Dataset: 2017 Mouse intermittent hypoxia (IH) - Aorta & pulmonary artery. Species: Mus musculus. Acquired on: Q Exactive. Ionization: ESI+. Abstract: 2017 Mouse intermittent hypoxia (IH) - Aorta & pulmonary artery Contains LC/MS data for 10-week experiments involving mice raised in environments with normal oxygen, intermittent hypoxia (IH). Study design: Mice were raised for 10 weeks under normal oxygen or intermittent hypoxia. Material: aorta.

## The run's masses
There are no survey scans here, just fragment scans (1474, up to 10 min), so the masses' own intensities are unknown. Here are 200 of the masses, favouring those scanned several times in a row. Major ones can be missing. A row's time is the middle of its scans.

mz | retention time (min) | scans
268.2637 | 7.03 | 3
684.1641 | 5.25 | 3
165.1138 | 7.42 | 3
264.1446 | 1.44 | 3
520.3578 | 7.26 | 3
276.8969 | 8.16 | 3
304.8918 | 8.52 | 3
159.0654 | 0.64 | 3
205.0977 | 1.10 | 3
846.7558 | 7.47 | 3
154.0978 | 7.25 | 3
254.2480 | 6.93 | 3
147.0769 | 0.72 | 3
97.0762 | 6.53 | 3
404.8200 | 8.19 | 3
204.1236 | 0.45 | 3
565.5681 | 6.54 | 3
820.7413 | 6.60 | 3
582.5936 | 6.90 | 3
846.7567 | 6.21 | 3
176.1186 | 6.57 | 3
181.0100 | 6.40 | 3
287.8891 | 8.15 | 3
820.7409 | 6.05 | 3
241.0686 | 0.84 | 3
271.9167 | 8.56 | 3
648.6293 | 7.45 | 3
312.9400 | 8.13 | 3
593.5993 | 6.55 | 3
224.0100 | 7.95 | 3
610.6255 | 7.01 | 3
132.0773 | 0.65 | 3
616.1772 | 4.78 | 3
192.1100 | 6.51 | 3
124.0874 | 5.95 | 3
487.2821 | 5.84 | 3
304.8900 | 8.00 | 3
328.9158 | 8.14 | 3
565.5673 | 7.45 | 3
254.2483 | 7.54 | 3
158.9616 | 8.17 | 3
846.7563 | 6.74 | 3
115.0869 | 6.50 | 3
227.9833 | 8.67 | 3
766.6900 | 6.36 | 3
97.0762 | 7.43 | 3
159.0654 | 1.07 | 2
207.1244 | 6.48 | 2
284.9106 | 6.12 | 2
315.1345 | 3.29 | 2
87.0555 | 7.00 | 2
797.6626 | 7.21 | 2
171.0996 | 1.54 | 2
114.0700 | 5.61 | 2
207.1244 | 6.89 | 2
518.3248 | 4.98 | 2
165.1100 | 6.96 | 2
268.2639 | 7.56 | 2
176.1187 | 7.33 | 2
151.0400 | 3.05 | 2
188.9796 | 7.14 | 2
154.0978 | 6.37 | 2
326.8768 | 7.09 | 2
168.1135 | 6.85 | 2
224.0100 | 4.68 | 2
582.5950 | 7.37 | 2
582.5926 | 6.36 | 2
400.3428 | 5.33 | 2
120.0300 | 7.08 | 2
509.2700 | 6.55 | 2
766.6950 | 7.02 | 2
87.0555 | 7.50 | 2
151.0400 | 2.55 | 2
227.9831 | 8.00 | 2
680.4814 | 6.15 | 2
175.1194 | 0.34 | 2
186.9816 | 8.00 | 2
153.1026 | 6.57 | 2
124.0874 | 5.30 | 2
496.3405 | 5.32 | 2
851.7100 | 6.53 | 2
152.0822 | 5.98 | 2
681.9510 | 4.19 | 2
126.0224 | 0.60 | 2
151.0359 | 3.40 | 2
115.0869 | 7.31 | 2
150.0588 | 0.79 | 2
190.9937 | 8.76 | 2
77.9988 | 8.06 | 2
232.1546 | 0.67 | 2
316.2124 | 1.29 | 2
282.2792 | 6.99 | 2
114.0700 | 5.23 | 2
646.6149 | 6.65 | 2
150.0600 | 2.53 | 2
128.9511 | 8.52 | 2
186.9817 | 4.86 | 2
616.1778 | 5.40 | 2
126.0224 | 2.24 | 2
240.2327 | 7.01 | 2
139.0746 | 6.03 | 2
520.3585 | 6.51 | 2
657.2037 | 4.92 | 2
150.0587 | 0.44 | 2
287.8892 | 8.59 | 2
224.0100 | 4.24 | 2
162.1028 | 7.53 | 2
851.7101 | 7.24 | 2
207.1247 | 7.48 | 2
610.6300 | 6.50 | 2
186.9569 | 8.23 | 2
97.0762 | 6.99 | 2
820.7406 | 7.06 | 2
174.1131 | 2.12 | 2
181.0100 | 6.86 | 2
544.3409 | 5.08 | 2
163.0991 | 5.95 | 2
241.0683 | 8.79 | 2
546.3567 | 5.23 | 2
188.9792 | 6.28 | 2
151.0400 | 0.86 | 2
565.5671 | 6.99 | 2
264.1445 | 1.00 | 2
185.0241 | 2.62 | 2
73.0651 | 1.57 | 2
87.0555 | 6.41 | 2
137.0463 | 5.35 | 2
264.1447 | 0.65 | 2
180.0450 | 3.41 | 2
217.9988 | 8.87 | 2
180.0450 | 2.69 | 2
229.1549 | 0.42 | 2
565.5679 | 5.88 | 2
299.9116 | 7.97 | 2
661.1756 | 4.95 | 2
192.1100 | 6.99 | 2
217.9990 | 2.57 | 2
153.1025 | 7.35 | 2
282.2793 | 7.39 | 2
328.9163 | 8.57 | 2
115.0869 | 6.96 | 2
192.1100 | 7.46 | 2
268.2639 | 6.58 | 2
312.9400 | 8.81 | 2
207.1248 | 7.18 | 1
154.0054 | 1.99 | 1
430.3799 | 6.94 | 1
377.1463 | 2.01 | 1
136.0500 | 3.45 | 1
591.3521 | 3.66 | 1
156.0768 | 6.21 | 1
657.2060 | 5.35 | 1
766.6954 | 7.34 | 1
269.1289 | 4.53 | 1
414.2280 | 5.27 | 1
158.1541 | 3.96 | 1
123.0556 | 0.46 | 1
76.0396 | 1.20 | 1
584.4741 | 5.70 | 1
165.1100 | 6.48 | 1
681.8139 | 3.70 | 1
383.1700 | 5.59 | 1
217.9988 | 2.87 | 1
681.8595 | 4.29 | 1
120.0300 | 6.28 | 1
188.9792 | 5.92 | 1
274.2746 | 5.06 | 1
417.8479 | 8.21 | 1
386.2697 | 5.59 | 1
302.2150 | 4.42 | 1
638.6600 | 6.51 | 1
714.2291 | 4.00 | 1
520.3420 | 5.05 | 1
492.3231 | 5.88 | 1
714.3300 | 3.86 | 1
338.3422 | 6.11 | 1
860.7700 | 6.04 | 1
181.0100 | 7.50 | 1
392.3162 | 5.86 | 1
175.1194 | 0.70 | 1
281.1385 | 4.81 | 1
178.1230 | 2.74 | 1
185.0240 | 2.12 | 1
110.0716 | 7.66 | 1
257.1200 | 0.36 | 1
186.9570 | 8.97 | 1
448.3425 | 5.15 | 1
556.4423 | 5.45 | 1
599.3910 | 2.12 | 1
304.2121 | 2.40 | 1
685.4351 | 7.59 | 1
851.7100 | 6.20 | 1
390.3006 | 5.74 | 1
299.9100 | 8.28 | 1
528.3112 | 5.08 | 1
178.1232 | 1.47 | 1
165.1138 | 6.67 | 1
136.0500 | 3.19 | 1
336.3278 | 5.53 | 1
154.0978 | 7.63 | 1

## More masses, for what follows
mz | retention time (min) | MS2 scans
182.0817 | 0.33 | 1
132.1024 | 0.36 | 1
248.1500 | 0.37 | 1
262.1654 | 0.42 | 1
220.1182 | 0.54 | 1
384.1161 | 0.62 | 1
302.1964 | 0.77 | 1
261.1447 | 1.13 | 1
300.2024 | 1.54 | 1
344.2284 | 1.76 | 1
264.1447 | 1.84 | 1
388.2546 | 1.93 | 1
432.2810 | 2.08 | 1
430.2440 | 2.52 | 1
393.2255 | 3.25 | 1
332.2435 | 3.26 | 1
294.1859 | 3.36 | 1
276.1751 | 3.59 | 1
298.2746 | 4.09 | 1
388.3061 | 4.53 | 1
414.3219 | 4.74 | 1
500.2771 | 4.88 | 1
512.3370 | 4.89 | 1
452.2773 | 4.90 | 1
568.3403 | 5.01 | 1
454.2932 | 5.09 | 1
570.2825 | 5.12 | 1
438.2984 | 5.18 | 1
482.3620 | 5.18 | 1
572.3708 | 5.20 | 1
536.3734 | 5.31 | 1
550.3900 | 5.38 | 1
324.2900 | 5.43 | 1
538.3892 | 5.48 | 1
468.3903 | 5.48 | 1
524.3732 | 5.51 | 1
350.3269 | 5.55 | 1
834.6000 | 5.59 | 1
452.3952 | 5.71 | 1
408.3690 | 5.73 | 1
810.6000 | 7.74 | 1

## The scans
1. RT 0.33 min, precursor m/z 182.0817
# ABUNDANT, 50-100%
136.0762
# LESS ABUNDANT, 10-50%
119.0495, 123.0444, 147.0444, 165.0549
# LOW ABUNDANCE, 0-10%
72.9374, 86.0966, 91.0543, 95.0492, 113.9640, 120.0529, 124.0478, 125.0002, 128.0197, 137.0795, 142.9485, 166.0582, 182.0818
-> Putatively Tyrosine (C9H11NO3, [M+H]+): O=C(O)C(N)Cc1ccc(O)cc1.
Peaks: 182.0818: C9H12NO3+ (precursor) | 165.0549: C9H9O3+ loss of NH3 | 147.0444: C9H7O2+ loss of H2O + NH3 | 136.0762: C8H10NO+ loss of CH2O2 | 123.0444: C7H7O2+ loss of C2H5NO | 119.0495: C8H7O+ loss of CH5NO2 | 95.0492: C6H7O+ loss of C3H5NO2 | 91.0543: C7H7+ loss of C2H5NO3

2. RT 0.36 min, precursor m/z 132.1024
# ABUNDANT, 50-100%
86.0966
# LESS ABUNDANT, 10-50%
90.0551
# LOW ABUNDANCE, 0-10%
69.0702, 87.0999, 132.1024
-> Tentatively Leucine, CC(C)CC(N)C(=O)O or a related isomer (C6H13NO2, [M+H]+). (p = 0.55).
Peaks: 132.1024: C6H14NO2+ (precursor) | 90.0551: C3H8NO2+ loss of C3H6 | 86.0966: C5H12N+ loss of CH2O2 | 69.0702: C5H9+ loss of CH5NO2

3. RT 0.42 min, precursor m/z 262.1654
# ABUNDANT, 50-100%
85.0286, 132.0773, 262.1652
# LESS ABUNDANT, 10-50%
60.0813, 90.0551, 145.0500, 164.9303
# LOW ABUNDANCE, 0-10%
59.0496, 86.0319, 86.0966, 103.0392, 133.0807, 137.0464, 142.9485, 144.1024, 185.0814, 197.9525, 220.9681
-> Level 3: CAR 5:0;O | C12H23NO5 | [M+H]+.
Peaks: 262.1652: C12H24NO5+ (precursor) | 145.0500: C6H9O4+ | 144.1024: C7H14NO2+ | 90.0551: C3H8NO2+ | 85.0286: C4H5O2+ | 60.0813: C3H10N+

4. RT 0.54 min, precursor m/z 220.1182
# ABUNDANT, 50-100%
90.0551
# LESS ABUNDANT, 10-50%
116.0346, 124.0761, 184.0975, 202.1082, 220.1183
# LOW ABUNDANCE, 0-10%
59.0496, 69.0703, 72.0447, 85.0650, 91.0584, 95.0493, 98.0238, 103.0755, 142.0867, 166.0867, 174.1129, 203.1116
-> Level 2: pantothenic acid | C9H17NO5 | [M+H]+ | CC(C)(CO)C(O)C(=O)NCCC(=O)O.
Peaks: 220.1183: C9H18NO5+ (precursor) | 202.1082: C9H16NO4+ loss of H2O | 184.0975: C9H14NO3+ loss of 2 H2O | 174.1129: C8H16NO3+ loss of CH2O2 | 166.0867: C9H12NO2+ loss of 3 H2O | 142.0867: C7H12NO2+ loss of C2H6O3 | 124.0761: C7H10NO+ | 116.0346: C4H6NO3+ (*C(=O)NCCC(=O)O) | 103.0755: C5H11O2+ (*C(O)C(C)(C)CO) | 98.0238: C4H4NO2+ | 95.0493: C6H7O+ | 90.0551: C3H8NO2+ | 85.0650: C5H9O+ | 72.0447: C3H6NO+ | 69.0703: C5H9+ | 59.0496: C3H7O+

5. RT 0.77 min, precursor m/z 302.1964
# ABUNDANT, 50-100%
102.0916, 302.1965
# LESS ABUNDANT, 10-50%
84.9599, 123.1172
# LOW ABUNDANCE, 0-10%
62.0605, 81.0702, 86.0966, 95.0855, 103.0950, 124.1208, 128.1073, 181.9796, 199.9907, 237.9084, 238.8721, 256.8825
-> [M+H]+ of C15H27NO5; best candidate, uncertain: CC1(C)CC(OC(=O)CCC(=O)O)CC(C)(C)N1CCO. (p = 0.63).
Ranked candidates for C15H27NO5 [M+H]+: CC1(C)CC(OC(=O)CCC(=O)O)CC(C)(C)N1CCO (63%) | CC1(C)CC(O)CC(C)(C)N1CCOC(=O)CCC(=O)O (5%) | CCON1C(C)(C)CC(OC(=O)CCC(=O)O)CC1(C)C (4%) | CC(O)N1C(C)(C)CC(OC(=O)CCC(=O)O)CC1(C)C (3%) | other (25%)
Peaks: 302.1965: C15H28NO5+ (precursor) | 123.1172: C9H15+ | 102.0916: C5H12NO+ | 86.0966: C5H12N+ | 81.0702: C6H9+ | 62.0605: C2H8NO+

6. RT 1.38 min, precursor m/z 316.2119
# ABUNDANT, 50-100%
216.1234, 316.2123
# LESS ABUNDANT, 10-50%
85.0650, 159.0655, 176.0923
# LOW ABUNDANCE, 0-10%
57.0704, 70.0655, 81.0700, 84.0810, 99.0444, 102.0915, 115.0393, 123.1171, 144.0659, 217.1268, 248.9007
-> [M+H]+ of C16H29NO5; best candidate, uncertain: COC(=O)CCC(=O)OCCN1C(C)(C)CC(O)CC1(C)C. (p = 0.65).
Ranked candidates for C16H29NO5 [M+H]+: COC(=O)CCC(=O)OCCN1C(C)(C)CC(O)CC1(C)C (65%) | C=C(CC(=O)OC)OOCCN1C(C)(C)CC(O)CC1(C)C (6%) | COC(=O)CCC(=O)OCCN1C(C)(C)CCC(O)C1(C)C (3%) | other (26%)
Peaks: 316.2123: C16H30NO5+ (precursor) | 216.1234: C10H18NO4+ | 176.0923: C7H14NO4+ | 159.0655: C7H11O4+ | 123.1171: C9H15+ | 115.0393: C5H7O3+ | 102.0915: C5H12NO+ | 99.0444: C5H7O2+ | 85.0650: C5H9O+ | 84.0810: C5H10N+ | 70.0655: C4H8N+

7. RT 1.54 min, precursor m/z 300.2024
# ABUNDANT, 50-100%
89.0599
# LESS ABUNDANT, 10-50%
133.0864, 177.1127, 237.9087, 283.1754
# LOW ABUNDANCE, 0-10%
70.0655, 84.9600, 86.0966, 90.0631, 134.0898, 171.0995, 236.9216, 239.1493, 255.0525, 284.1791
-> [M+NH4]+ of C12H26O7: Hexaethylene glycol, OCCOCCOCCOCCOCCOCCO. (p = 0.92). Class: Organooxygen compounds.
Ranked candidates for C12H26O7 [M+NH4]+: Hexaethylene glycol, OCCOCCOCCOCCOCCOCCO (92%) | other (8%)
Peaks: 283.1754: C12H27O7+ loss of NH3 | 239.1493: C10H23O6+ (*OCCOCCOCCOCCOCCO) | 133.0864: C6H13O3+ (*CCOCCOCCO) | 89.0599: C4H9O2+ (*CCOCCO)

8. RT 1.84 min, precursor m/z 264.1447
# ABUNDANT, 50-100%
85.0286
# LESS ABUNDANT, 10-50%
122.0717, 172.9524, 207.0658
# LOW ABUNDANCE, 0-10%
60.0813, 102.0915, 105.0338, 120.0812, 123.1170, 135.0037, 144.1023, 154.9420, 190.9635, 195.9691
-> Fragments are those of a acylcarnitine. Mass fits CAR 4:0;O2, C11H21NO6, as [M+H]+.
Peaks: 105.0338: C7H5O+ | 102.0915: C5H12NO+ | 85.0286: C4H5O2+ | 60.0813: C3H10N+

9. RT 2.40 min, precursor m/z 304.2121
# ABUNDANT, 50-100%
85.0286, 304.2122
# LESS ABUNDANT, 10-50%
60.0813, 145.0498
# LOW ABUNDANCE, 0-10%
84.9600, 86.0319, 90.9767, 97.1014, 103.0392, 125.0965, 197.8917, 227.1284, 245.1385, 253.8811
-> CAR 8:0;O, C15H29NO5, [M+H]+; acylcarnitine by its class-specific fragments.
Peaks: 304.2122: C15H30NO5+ (precursor) | 227.1284: C12H19O4+ | 145.0498: C6H9O4+ | 125.0965: C8H13O+ | 103.0392: C4H7O3+ | 85.0286: C4H5O2+ | 60.0813: C3H10N+

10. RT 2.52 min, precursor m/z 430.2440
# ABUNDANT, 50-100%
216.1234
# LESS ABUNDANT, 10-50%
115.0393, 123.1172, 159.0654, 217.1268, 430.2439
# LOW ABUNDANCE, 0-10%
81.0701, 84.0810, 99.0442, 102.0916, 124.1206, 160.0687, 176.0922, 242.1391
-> Likely COC(=O)CCC(=O)OCCN1C(C)(C)CC(OC(=O)CCC(=O)OC)CC1(C)C (C21H35NO8, [M+H]+). (p = 0.78).
Ranked candidates for C21H35NO8 [M+H]+: COC(=O)CCC(=O)OCCN1C(C)(C)CC(OC(=O)CCC(=O)OC)CC1(C)C (78%) | other (22%)
Peaks: 430.2439: C21H36NO8+ (precursor) | 216.1234: C10H18NO4+ | 176.0922: C7H14NO4+ | 159.0654: C7H11O4+ (*CCOC(=O)CCC(=O)OC) | 123.1172: C9H15+ | 115.0393: C5H7O3+ (*C(=O)CCC(=O)OC) | 102.0916: C5H12NO+ | 99.0442: C5H7O2+ | 84.0810: C5H10N+ tetrahydropyridinium (piperidine type) | 81.0701: C6H9+

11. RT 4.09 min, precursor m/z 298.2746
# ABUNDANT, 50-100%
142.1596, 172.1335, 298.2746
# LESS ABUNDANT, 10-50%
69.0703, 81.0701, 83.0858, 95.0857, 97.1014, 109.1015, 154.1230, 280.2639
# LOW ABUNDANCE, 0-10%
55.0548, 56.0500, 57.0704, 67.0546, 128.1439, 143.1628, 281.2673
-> Tentatively 8-(3-octylaziridin-2-yl)octanoic acid, CCCCCCCCC1NC1CCCCCCCC(=O)O or a related isomer (C18H35NO2, [M+H]+). (p = 0.50).
Ranked candidates for C18H35NO2 [M+H]+: 8-(3-octylaziridin-2-yl)octanoic acid, CCCCCCCCC1NC1CCCCCCCC(=O)O (34%) | other (66%)
Peaks: 298.2746: C18H36NO2+ (precursor) | 280.2639: C18H34NO+ loss of H2O | 172.1335: C9H18NO2+ | 154.1230: C9H16NO+ | 142.1596: C9H20N+ | 128.1439: C8H18N+ | 109.1015: C8H13+ | 97.1014: C7H13+ | 95.0857: C7H11+ | 83.0858: C6H11+ | 81.0701: C6H9+ | 69.0703: C5H9+ | 67.0546: C5H7+ | 57.0704: C4H9+ | 56.0500: C3H6N+ | 55.0548: C4H7+

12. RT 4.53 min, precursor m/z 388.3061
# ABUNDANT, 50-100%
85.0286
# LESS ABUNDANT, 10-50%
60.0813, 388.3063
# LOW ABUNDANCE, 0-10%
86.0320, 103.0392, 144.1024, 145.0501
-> CAR 14:0;O, C21H41NO5, [M+H]+; acylcarnitine by its class-specific fragments.
Peaks: 388.3063: C21H42NO5+ (precursor) | 145.0501: C6H9O4+ | 144.1024: C7H14NO2+ | 85.0286: C4H5O2+ | 60.0813: C3H10N+

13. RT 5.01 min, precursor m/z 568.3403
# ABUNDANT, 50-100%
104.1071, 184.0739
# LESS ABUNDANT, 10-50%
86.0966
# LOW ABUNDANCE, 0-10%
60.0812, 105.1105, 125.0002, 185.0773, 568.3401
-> lysophosphatidylcholine; LPC 22:6; C30H50NO7P; [M+H]+.
Peaks: 568.3401: C30H51NO7P+ (precursor) | 184.0739: C5H15NO4P+ | 125.0002: C2H6O4P+ | 104.1071: C5H14NO+ | 86.0966: C5H12N+ | 60.0812: C3H10N+

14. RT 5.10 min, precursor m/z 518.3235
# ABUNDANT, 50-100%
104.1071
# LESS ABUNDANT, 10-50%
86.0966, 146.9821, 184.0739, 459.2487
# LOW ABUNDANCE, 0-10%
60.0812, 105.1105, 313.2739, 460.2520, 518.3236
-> C24H50NO7P, seen as [M+Na]+: LPC 16:0. Branching and the place of the chain on the backbone are not determined.
Peaks: 518.3236: C24H50NNaO7P+ (precursor) | 459.2487: C21H41NaO7P+ loss of C3H9N | 313.2739: C19H37O3+ | 146.9821: C2H5NaO4P+ | 104.1071: C5H14NO+ | 86.0966: C5H12N+ | 60.0812: C3H10N+

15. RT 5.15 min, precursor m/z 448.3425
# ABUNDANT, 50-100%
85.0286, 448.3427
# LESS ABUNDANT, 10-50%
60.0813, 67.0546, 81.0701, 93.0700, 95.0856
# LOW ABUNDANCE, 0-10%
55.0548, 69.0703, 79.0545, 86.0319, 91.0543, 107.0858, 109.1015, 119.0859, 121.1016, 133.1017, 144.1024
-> C27H45NO4, seen as [M+H]+: CAR 20:4. The chain is known only by its carbons and double bonds.
Peaks: 448.3427: C27H46NO4+ (precursor) | 144.1024: C7H14NO2+ | 133.1017: C10H13+ | 121.1016: C9H13+ | 119.0859: C9H11+ | 109.1015: C8H13+ | 107.0858: C8H11+ | 95.0856: C7H11+ | 93.0700: C7H9+ | 91.0543: C7H7+ | 85.0286: C4H5O2+ | 81.0701: C6H9+ | 79.0545: C6H7+ | 69.0703: C5H9+ | 67.0546: C5H7+ | 60.0813: C3H10N+ | 55.0548: C4H7+

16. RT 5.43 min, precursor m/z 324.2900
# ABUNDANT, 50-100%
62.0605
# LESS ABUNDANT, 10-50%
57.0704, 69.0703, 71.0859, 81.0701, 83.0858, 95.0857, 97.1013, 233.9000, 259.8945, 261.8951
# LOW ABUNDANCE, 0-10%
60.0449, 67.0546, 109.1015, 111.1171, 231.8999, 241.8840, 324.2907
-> [M+H]+ of NAE 18:2, C20H37NO2 (rule-based lipid annotation). Double-bond position and branching are not determined.
Peaks: 324.2907: C20H38NO2+ (precursor) | 111.1171: C8H15+ | 109.1015: C8H13+ | 97.1013: C7H13+ | 95.0857: C7H11+ | 83.0858: C6H11+ | 81.0701: C6H9+ | 71.0859: C5H11+ | 69.0703: C5H9+ | 67.0546: C5H7+ | 62.0605: C2H8NO+ | 60.0449: C2H6NO+ | 57.0704: C4H9+

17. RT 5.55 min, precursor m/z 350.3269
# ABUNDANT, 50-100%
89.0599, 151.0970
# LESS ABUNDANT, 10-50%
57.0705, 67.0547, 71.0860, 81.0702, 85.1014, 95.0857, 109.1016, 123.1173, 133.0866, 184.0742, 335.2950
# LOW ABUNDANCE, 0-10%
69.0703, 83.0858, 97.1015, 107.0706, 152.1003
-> Tentatively 2-[2-(2-tridecoxyethoxy)ethoxy]ethanol, CCCCCCCCCCCCCOCCOCCOCCO or a related isomer (C19H40O4, [M+NH4]+). (p = 0.55).
Peaks: 151.0970: C6H15O4+ | 123.1173: C9H15+ | 109.1016: C8H13+ | 107.0706: C4H11O3+ | 97.1015: C7H13+ | 95.0857: C7H11+ | 85.1014: C6H13+ | 83.0858: C6H11+ | 81.0702: C6H9+ | 71.0860: C5H11+ | 69.0703: C5H9+ | 67.0547: C5H7+ | 57.0705: C4H9+

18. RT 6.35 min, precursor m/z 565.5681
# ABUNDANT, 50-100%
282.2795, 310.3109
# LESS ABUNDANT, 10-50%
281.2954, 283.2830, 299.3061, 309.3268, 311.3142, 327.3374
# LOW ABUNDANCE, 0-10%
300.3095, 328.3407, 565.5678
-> [M+H]+ of C36H72N2O2; probably N-[2-(hexadecanoylamino)ethyl]octadecanamide, CCCCCCCCCCCCCCCCCC(=O)NCCNC(=O)CCCCCCCCCCCCCCC or a near isomer. (p = 0.73).
Peaks: 565.5678: C36H73N2O2+ (precursor) | 327.3374: C20H43N2O+ | 310.3109: C20H40NO+ | 309.3268: C20H41N2+ | 299.3061: C18H39N2O+ | 282.2795: C18H36NO+ | 281.2954: C18H37N2+

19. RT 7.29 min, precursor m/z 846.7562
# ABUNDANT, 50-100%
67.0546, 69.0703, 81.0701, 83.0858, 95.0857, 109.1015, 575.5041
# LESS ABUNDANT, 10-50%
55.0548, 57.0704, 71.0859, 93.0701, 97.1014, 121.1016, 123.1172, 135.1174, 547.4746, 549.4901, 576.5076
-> Level 3: TG 50:3 | C53H96O6 | [M+NH4]+.
Peaks: 575.5041: C37H67O4+ | 549.4901: C35H65O4+ | 547.4746: C35H63O4+ | 135.1174: C10H15+ | 123.1172: C9H15+ | 121.1016: C9H13+ | 109.1015: C8H13+ | 97.1014: C7H13+ | 95.0857: C7H11+ | 93.0701: C7H9+ | 83.0858: C6H11+ | 81.0701: C6H9+ | 71.0859: C5H11+ | 69.0703: C5H9+ | 67.0546: C5H7+ | 57.0704: C4H9+ | 55.0548: C4H7+

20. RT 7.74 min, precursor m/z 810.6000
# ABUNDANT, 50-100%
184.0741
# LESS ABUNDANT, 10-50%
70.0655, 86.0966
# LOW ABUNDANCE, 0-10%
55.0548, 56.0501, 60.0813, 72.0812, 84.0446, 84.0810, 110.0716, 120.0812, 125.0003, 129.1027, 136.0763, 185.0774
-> [M+H]+ of PC 38:4, C46H84NO8P (rule-based lipid annotation).
Peaks: 184.0741: C5H15NO4P+ | 125.0003: C2H6O4P+ | 120.0812: C8H10N+ | 86.0966: C5H12N+ | 84.0810: C5H10N+ | 84.0446: C4H6NO+ | 72.0812: C4H10N+ | 70.0655: C4H8N+

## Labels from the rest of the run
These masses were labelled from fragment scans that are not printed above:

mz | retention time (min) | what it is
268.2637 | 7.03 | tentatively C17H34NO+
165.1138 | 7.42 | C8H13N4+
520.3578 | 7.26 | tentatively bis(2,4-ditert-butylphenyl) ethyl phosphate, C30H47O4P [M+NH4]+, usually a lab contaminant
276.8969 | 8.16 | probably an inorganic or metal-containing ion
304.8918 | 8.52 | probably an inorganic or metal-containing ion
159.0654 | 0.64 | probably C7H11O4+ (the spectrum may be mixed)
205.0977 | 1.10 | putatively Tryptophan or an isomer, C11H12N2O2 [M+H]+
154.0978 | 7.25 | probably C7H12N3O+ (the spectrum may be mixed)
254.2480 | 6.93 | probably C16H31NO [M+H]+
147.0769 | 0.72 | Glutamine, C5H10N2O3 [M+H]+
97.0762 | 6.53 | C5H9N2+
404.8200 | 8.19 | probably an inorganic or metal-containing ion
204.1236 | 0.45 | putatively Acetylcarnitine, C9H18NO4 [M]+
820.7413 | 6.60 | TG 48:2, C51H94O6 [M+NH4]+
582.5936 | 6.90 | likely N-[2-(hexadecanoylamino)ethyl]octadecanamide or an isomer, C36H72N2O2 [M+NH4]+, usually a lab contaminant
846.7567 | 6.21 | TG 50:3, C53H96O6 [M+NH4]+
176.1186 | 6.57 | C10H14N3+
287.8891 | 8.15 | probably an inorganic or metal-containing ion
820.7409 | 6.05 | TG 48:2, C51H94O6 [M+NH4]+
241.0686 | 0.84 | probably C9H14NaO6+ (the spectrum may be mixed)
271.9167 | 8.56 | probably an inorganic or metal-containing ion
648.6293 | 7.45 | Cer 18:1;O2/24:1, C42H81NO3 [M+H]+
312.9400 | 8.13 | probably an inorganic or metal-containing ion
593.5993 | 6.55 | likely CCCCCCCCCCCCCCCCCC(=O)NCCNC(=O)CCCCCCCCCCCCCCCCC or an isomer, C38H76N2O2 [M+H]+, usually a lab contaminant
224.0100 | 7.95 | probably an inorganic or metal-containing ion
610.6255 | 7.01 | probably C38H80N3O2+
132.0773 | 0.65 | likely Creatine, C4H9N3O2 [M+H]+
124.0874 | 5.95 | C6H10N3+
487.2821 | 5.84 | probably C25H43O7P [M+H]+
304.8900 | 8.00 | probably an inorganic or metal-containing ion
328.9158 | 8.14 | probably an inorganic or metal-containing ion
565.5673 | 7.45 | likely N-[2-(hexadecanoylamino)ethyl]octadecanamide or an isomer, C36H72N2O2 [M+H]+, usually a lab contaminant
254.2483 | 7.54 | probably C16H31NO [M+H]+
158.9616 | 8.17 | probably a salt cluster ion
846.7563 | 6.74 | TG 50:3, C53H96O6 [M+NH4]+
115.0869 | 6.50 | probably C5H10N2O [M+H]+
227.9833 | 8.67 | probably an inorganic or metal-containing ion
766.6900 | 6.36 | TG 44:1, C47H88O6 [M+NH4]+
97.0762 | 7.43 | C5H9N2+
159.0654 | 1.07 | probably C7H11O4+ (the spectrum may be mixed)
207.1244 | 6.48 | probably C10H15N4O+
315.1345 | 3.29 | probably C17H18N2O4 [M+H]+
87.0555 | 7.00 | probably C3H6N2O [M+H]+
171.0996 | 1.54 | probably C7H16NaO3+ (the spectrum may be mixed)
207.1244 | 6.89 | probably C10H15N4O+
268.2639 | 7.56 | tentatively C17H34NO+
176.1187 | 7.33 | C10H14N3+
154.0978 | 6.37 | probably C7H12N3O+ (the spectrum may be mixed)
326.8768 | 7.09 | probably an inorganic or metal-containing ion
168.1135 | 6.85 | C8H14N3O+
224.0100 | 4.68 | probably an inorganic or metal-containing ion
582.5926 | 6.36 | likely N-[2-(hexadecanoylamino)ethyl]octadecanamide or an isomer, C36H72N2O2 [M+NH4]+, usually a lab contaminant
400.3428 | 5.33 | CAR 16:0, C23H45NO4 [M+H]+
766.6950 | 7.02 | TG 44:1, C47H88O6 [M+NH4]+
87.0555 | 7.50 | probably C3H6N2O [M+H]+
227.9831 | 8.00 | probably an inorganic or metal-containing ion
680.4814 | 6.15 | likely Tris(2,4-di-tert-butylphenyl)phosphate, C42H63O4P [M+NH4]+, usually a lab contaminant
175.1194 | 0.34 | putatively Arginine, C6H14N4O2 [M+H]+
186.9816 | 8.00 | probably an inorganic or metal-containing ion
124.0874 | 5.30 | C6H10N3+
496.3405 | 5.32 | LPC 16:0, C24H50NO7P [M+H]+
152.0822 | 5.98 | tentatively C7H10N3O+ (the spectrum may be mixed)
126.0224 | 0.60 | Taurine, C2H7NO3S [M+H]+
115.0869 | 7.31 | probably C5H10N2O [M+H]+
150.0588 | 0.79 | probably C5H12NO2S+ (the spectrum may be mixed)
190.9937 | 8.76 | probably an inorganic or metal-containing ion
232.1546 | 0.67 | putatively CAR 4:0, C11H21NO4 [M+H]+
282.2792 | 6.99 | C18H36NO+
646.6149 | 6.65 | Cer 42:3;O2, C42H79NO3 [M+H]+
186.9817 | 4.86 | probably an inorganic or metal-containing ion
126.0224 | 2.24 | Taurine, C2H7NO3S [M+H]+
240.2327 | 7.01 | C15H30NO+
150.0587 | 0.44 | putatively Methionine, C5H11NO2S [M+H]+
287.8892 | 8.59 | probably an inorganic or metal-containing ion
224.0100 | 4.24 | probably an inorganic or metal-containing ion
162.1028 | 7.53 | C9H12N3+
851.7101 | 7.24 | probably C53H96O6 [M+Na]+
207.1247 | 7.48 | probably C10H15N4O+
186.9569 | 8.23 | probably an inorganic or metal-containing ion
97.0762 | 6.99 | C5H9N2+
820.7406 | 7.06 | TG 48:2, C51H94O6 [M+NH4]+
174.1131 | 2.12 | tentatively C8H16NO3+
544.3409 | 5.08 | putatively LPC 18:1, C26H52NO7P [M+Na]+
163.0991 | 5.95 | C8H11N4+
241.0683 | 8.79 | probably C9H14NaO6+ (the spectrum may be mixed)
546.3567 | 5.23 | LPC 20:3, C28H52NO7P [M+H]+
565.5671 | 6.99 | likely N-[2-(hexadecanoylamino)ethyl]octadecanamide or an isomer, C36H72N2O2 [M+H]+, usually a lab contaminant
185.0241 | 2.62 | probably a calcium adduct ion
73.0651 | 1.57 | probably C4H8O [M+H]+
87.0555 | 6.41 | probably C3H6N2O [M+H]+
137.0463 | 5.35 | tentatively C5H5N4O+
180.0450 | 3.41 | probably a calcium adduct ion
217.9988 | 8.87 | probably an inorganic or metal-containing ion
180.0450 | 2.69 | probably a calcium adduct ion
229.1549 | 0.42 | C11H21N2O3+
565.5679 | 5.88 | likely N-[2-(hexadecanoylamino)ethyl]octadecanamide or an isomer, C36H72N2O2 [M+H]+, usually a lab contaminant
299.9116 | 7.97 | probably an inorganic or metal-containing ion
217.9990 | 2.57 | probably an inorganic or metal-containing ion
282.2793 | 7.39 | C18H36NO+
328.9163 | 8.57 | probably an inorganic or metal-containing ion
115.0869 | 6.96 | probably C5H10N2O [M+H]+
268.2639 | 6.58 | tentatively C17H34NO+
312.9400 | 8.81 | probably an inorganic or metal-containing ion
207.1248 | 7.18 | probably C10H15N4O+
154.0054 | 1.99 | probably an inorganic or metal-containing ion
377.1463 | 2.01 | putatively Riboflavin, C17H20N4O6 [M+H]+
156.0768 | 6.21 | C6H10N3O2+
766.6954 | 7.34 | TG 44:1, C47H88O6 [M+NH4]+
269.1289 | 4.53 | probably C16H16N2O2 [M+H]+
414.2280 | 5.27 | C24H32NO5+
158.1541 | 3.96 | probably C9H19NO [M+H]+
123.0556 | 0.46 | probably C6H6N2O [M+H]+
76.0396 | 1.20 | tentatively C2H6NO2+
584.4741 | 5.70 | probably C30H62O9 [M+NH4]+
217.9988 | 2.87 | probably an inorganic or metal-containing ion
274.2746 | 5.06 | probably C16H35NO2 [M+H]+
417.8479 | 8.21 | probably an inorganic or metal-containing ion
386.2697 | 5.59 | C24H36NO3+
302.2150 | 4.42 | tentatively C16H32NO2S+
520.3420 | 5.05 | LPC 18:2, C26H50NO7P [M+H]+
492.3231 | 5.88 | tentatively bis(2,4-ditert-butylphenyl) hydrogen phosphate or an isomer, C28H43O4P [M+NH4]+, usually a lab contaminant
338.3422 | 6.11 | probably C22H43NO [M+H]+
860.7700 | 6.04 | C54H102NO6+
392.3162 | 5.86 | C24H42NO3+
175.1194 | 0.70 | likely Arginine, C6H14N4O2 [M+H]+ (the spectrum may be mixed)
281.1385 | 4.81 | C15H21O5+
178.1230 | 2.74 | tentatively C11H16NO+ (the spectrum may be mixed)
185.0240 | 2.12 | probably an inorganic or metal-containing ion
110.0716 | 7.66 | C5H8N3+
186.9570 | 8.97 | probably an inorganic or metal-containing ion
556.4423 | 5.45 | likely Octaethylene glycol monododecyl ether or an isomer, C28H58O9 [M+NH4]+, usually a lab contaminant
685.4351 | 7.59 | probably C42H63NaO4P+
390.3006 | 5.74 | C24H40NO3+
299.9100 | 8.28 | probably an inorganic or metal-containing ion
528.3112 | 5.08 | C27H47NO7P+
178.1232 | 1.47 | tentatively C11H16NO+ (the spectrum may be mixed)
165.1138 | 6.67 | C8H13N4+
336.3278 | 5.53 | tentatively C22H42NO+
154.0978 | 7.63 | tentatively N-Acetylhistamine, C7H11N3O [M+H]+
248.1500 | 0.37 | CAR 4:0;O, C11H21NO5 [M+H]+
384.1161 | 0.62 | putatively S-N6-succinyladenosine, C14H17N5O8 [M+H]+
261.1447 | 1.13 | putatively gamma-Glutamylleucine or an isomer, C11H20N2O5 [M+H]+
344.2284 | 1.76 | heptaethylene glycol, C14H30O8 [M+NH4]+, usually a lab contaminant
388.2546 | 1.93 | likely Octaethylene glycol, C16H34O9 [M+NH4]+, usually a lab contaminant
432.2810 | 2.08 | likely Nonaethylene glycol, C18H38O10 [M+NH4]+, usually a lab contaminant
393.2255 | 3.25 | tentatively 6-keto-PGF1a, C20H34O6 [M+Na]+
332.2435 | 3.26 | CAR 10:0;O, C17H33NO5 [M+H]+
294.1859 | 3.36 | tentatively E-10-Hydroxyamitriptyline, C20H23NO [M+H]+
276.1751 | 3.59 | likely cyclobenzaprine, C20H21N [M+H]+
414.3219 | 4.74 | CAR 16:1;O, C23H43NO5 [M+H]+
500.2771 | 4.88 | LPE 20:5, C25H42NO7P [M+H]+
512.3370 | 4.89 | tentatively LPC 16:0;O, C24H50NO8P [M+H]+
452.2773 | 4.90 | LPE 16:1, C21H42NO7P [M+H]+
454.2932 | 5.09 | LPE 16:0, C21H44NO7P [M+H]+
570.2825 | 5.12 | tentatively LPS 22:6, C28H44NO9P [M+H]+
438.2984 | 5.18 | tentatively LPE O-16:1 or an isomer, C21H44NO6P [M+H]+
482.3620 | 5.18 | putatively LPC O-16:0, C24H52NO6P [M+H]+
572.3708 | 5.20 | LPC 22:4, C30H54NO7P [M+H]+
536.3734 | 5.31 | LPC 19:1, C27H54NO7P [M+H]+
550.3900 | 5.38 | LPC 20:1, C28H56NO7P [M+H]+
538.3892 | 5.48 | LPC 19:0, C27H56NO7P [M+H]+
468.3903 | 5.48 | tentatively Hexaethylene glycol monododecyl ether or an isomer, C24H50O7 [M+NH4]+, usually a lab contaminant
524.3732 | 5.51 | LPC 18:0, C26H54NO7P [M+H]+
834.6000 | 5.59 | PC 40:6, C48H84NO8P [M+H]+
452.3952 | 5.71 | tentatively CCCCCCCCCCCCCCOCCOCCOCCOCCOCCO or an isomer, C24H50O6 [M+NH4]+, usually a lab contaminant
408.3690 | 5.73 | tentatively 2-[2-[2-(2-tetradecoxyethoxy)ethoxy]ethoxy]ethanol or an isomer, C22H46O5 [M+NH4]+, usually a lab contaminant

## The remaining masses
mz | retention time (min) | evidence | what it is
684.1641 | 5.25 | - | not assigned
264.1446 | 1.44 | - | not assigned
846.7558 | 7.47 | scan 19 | TG 50:3, C53H96O6 [M+NH4]+
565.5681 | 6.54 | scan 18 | likely N-[2-(hexadecanoylamino)ethyl]octadecanamide or an isomer, C36H72N2O2 [M+H]+, usually a lab contaminant
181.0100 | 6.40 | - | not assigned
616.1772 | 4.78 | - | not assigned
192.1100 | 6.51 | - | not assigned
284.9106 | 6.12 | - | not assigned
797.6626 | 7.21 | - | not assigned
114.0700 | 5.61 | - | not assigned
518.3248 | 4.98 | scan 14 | putatively LPC 16:0, C24H50NO7P [M+Na]+
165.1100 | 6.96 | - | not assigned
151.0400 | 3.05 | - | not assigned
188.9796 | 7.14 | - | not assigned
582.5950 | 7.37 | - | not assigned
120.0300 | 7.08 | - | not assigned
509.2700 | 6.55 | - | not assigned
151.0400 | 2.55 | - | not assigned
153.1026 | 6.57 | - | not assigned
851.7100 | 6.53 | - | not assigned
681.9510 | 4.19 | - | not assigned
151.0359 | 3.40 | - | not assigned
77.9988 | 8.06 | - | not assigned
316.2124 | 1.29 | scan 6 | tentatively COC(=O)CCC(=O)OCCN1C(C)(C)CC(O)CC1(C)C, C16H29NO5 [M+H]+, usually a lab contaminant
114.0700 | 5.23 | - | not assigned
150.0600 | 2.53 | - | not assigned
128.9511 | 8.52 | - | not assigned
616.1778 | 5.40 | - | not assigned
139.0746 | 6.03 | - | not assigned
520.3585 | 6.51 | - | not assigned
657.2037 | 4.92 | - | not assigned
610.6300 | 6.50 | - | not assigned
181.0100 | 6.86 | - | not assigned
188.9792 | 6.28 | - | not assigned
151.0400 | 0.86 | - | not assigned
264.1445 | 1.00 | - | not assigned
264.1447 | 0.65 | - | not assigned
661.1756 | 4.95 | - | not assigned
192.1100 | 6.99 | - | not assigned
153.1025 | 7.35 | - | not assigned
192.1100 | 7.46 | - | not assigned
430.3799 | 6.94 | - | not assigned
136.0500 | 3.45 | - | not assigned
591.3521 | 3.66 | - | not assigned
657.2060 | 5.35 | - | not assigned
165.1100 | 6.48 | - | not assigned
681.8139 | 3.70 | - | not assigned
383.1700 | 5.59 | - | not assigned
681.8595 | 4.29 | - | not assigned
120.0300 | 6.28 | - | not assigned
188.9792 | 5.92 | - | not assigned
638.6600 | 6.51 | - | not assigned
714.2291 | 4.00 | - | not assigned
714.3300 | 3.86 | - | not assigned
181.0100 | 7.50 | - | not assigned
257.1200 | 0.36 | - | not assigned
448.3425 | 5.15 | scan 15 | putatively CAR 20:4, C27H45NO4 [M+H]+
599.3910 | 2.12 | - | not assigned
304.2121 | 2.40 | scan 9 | CAR 8:0;O, C15H29NO5 [M+H]+
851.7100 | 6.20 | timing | probably [M+Na]+ of the molecule that gives 846.7567 (TG 50:3)
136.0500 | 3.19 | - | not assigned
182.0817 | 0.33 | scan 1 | putatively Tyrosine, C9H11NO3 [M+H]+
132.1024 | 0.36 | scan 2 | tentatively Leucine or an isomer, C6H13NO2 [M+H]+
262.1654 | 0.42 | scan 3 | CAR 5:0;O, C12H23NO5 [M+H]+
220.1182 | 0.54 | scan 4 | putatively pantothenic acid, C9H17NO5 [M+H]+
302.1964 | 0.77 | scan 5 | tentatively CC1(C)CC(OC(=O)CCC(=O)O)CC(C)(C)N1CCO, C15H27NO5 [M+H]+, usually a lab contaminant
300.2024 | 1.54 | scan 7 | Hexaethylene glycol, C12H26O7 [M+NH4]+, usually a lab contaminant
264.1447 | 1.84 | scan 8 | CAR 4:0;O2, C11H21NO6 [M+H]+
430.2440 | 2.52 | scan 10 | likely COC(=O)CCC(=O)OCCN1C(C)(C)CC(OC(=O)CCC(=O)OC)CC1(C)C, C21H35NO8 [M+H]+, usually a lab contaminant
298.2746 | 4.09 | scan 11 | tentatively 8-(3-octylaziridin-2-yl)octanoic acid or an isomer, C18H35NO2 [M+H]+
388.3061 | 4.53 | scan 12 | CAR 14:0;O, C21H41NO5 [M+H]+
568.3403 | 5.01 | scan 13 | LPC 22:6, C30H50NO7P [M+H]+
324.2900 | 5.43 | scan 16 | NAE 18:2, C20H37NO2 [M+H]+
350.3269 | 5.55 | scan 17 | tentatively 2-[2-(2-tridecoxyethoxy)ethoxy]ethanol or an isomer, C19H40O4 [M+NH4]+, usually a lab contaminant
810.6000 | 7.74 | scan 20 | PC 38:4, C46H84NO8P [M+H]+

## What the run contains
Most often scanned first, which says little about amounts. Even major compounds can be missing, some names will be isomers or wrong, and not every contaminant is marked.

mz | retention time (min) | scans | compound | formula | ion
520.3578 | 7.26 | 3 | tentatively bis(2,4-ditert-butylphenyl) ethyl phosphate, usually a lab contaminant | C30H47O4P | [M+NH4]+
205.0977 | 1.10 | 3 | putatively Tryptophan or an isomer | C11H12N2O2 | [M+H]+
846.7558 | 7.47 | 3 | TG 50:3 | C53H96O6 | [M+NH4]+
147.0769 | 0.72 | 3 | Glutamine | C5H10N2O3 | [M+H]+
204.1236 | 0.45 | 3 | putatively Acetylcarnitine | C9H18NO4 | [M]+
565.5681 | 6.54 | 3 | likely N-[2-(hexadecanoylamino)ethyl]octadecanamide or an isomer, usually a lab contaminant | C36H72N2O2 | [M+H]+
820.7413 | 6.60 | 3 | TG 48:2 | C51H94O6 | [M+NH4]+
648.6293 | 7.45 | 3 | Cer 18:1;O2/24:1 | C42H81NO3 | [M+H]+
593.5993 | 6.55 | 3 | likely CCCCCCCCCCCCCCCCCC(=O)NCCNC(=O)CCCCCCCCCCCCCCCCC or an isomer, usually a lab contaminant | C38H76N2O2 | [M+H]+
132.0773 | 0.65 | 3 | likely Creatine | C4H9N3O2 | [M+H]+
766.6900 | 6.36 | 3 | TG 44:1 | C47H88O6 | [M+NH4]+
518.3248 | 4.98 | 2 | putatively LPC 16:0 | C24H50NO7P | [M+Na]+
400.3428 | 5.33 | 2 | CAR 16:0 | C23H45NO4 | [M+H]+
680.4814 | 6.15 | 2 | likely Tris(2,4-di-tert-butylphenyl)phosphate, usually a lab contaminant | C42H63O4P | [M+NH4]+
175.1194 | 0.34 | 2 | putatively Arginine | C6H14N4O2 | [M+H]+
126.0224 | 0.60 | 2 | Taurine | C2H7NO3S | [M+H]+
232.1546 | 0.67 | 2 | putatively CAR 4:0 | C11H21NO4 | [M+H]+
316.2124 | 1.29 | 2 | tentatively COC(=O)CCC(=O)OCCN1C(C)(C)CC(O)CC1(C)C, usually a lab contaminant | C16H29NO5 | [M+H]+
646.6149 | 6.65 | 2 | Cer 42:3;O2 | C42H79NO3 | [M+H]+
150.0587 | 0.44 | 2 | putatively Methionine | C5H11NO2S | [M+H]+
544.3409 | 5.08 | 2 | putatively LPC 18:1 | C26H52NO7P | [M+Na]+
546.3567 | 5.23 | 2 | LPC 20:3 | C28H52NO7P | [M+H]+
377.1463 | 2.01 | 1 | putatively Riboflavin | C17H20N4O6 | [M+H]+
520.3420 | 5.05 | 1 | LPC 18:2 | C26H50NO7P | [M+H]+
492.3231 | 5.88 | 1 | tentatively bis(2,4-ditert-butylphenyl) hydrogen phosphate or an isomer, usually a lab contaminant | C28H43O4P | [M+NH4]+
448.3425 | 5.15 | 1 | putatively CAR 20:4 | C27H45NO4 | [M+H]+
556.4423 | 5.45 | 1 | likely Octaethylene glycol monododecyl ether or an isomer, usually a lab contaminant | C28H58O9 | [M+NH4]+
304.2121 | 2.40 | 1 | CAR 8:0;O | C15H29NO5 | [M+H]+
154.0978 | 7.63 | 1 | tentatively N-Acetylhistamine | C7H11N3O | [M+H]+
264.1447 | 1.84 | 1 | CAR 4:0;O2 | C11H21NO6 | [M+H]+
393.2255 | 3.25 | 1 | tentatively 6-keto-PGF1a | C20H34O6 | [M+Na]+
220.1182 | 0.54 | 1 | putatively pantothenic acid | C9H17NO5 | [M+H]+
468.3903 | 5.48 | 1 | tentatively Hexaethylene glycol monododecyl ether or an isomer, usually a lab contaminant | C24H50O7 | [M+NH4]+
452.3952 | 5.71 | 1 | tentatively CCCCCCCCCCCCCCOCCOCCOCCOCCOCCO or an isomer, usually a lab contaminant | C24H50O6 | [M+NH4]+
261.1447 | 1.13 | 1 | putatively gamma-Glutamylleucine or an isomer | C11H20N2O5 | [M+H]+
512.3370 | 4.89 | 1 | tentatively LPC 16:0;O | C24H50NO8P | [M+H]+
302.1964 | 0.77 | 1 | tentatively CC1(C)CC(OC(=O)CCC(=O)O)CC(C)(C)N1CCO, usually a lab contaminant | C15H27NO5 | [M+H]+
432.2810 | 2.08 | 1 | likely Nonaethylene glycol, usually a lab contaminant | C18H38O10 | [M+NH4]+
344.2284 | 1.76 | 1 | heptaethylene glycol, usually a lab contaminant | C14H30O8 | [M+NH4]+
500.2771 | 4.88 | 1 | LPE 20:5 | C25H42NO7P | [M+H]+
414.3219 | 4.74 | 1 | CAR 16:1;O | C23H43NO5 | [M+H]+
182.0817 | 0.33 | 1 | putatively Tyrosine | C9H11NO3 | [M+H]+
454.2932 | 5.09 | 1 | LPE 16:0 | C21H44NO7P | [M+H]+
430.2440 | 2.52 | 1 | likely COC(=O)CCC(=O)OCCN1C(C)(C)CC(OC(=O)CCC(=O)OC)CC1(C)C, usually a lab contaminant | C21H35NO8 | [M+H]+
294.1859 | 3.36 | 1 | tentatively E-10-Hydroxyamitriptyline | C20H23NO | [M+H]+
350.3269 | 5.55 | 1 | tentatively 2-[2-(2-tridecoxyethoxy)ethoxy]ethanol or an isomer, usually a lab contaminant | C19H40O4 | [M+NH4]+
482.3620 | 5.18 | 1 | putatively LPC O-16:0 | C24H52NO6P | [M+H]+
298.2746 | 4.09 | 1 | tentatively 8-(3-octylaziridin-2-yl)octanoic acid or an isomer | C18H35NO2 | [M+H]+
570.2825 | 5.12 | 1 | tentatively LPS 22:6 | C28H44NO9P | [M+H]+
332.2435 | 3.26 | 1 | CAR 10:0;O | C17H33NO5 | [M+H]+
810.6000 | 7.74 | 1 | PC 38:4 | C46H84NO8P | [M+H]+
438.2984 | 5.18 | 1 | tentatively LPE O-16:1 or an isomer | C21H44NO6P | [M+H]+
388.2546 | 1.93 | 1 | likely Octaethylene glycol, usually a lab contaminant | C16H34O9 | [M+NH4]+
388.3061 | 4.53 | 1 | CAR 14:0;O | C21H41NO5 | [M+H]+
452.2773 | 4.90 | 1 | LPE 16:1 | C21H42NO7P | [M+H]+
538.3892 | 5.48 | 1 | LPC 19:0 | C27H56NO7P | [M+H]+
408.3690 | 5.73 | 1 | tentatively 2-[2-[2-(2-tetradecoxyethoxy)ethoxy]ethoxy]ethanol or an isomer, usually a lab contaminant | C22H46O5 | [M+NH4]+
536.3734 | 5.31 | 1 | LPC 19:1 | C27H54NO7P | [M+H]+
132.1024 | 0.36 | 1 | tentatively Leucine or an isomer | C6H13NO2 | [M+H]+
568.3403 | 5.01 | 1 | LPC 22:6 | C30H50NO7P | [M+H]+
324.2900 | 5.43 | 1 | NAE 18:2 | C20H37NO2 | [M+H]+
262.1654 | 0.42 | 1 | CAR 5:0;O | C12H23NO5 | [M+H]+
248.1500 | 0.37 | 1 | CAR 4:0;O | C11H21NO5 | [M+H]+
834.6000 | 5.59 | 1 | PC 40:6 | C48H84NO8P | [M+H]+
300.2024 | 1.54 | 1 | Hexaethylene glycol, usually a lab contaminant | C12H26O7 | [M+NH4]+
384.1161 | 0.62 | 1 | putatively S-N6-succinyladenosine | C14H17N5O8 | [M+H]+
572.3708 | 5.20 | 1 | LPC 22:4 | C30H54NO7P | [M+H]+
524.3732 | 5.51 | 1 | LPC 18:0 | C26H54NO7P | [M+H]+
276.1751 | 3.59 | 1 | likely cyclobenzaprine | C20H21N | [M+H]+
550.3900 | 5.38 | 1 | LPC 20:1 | C28H56NO7P | [M+H]+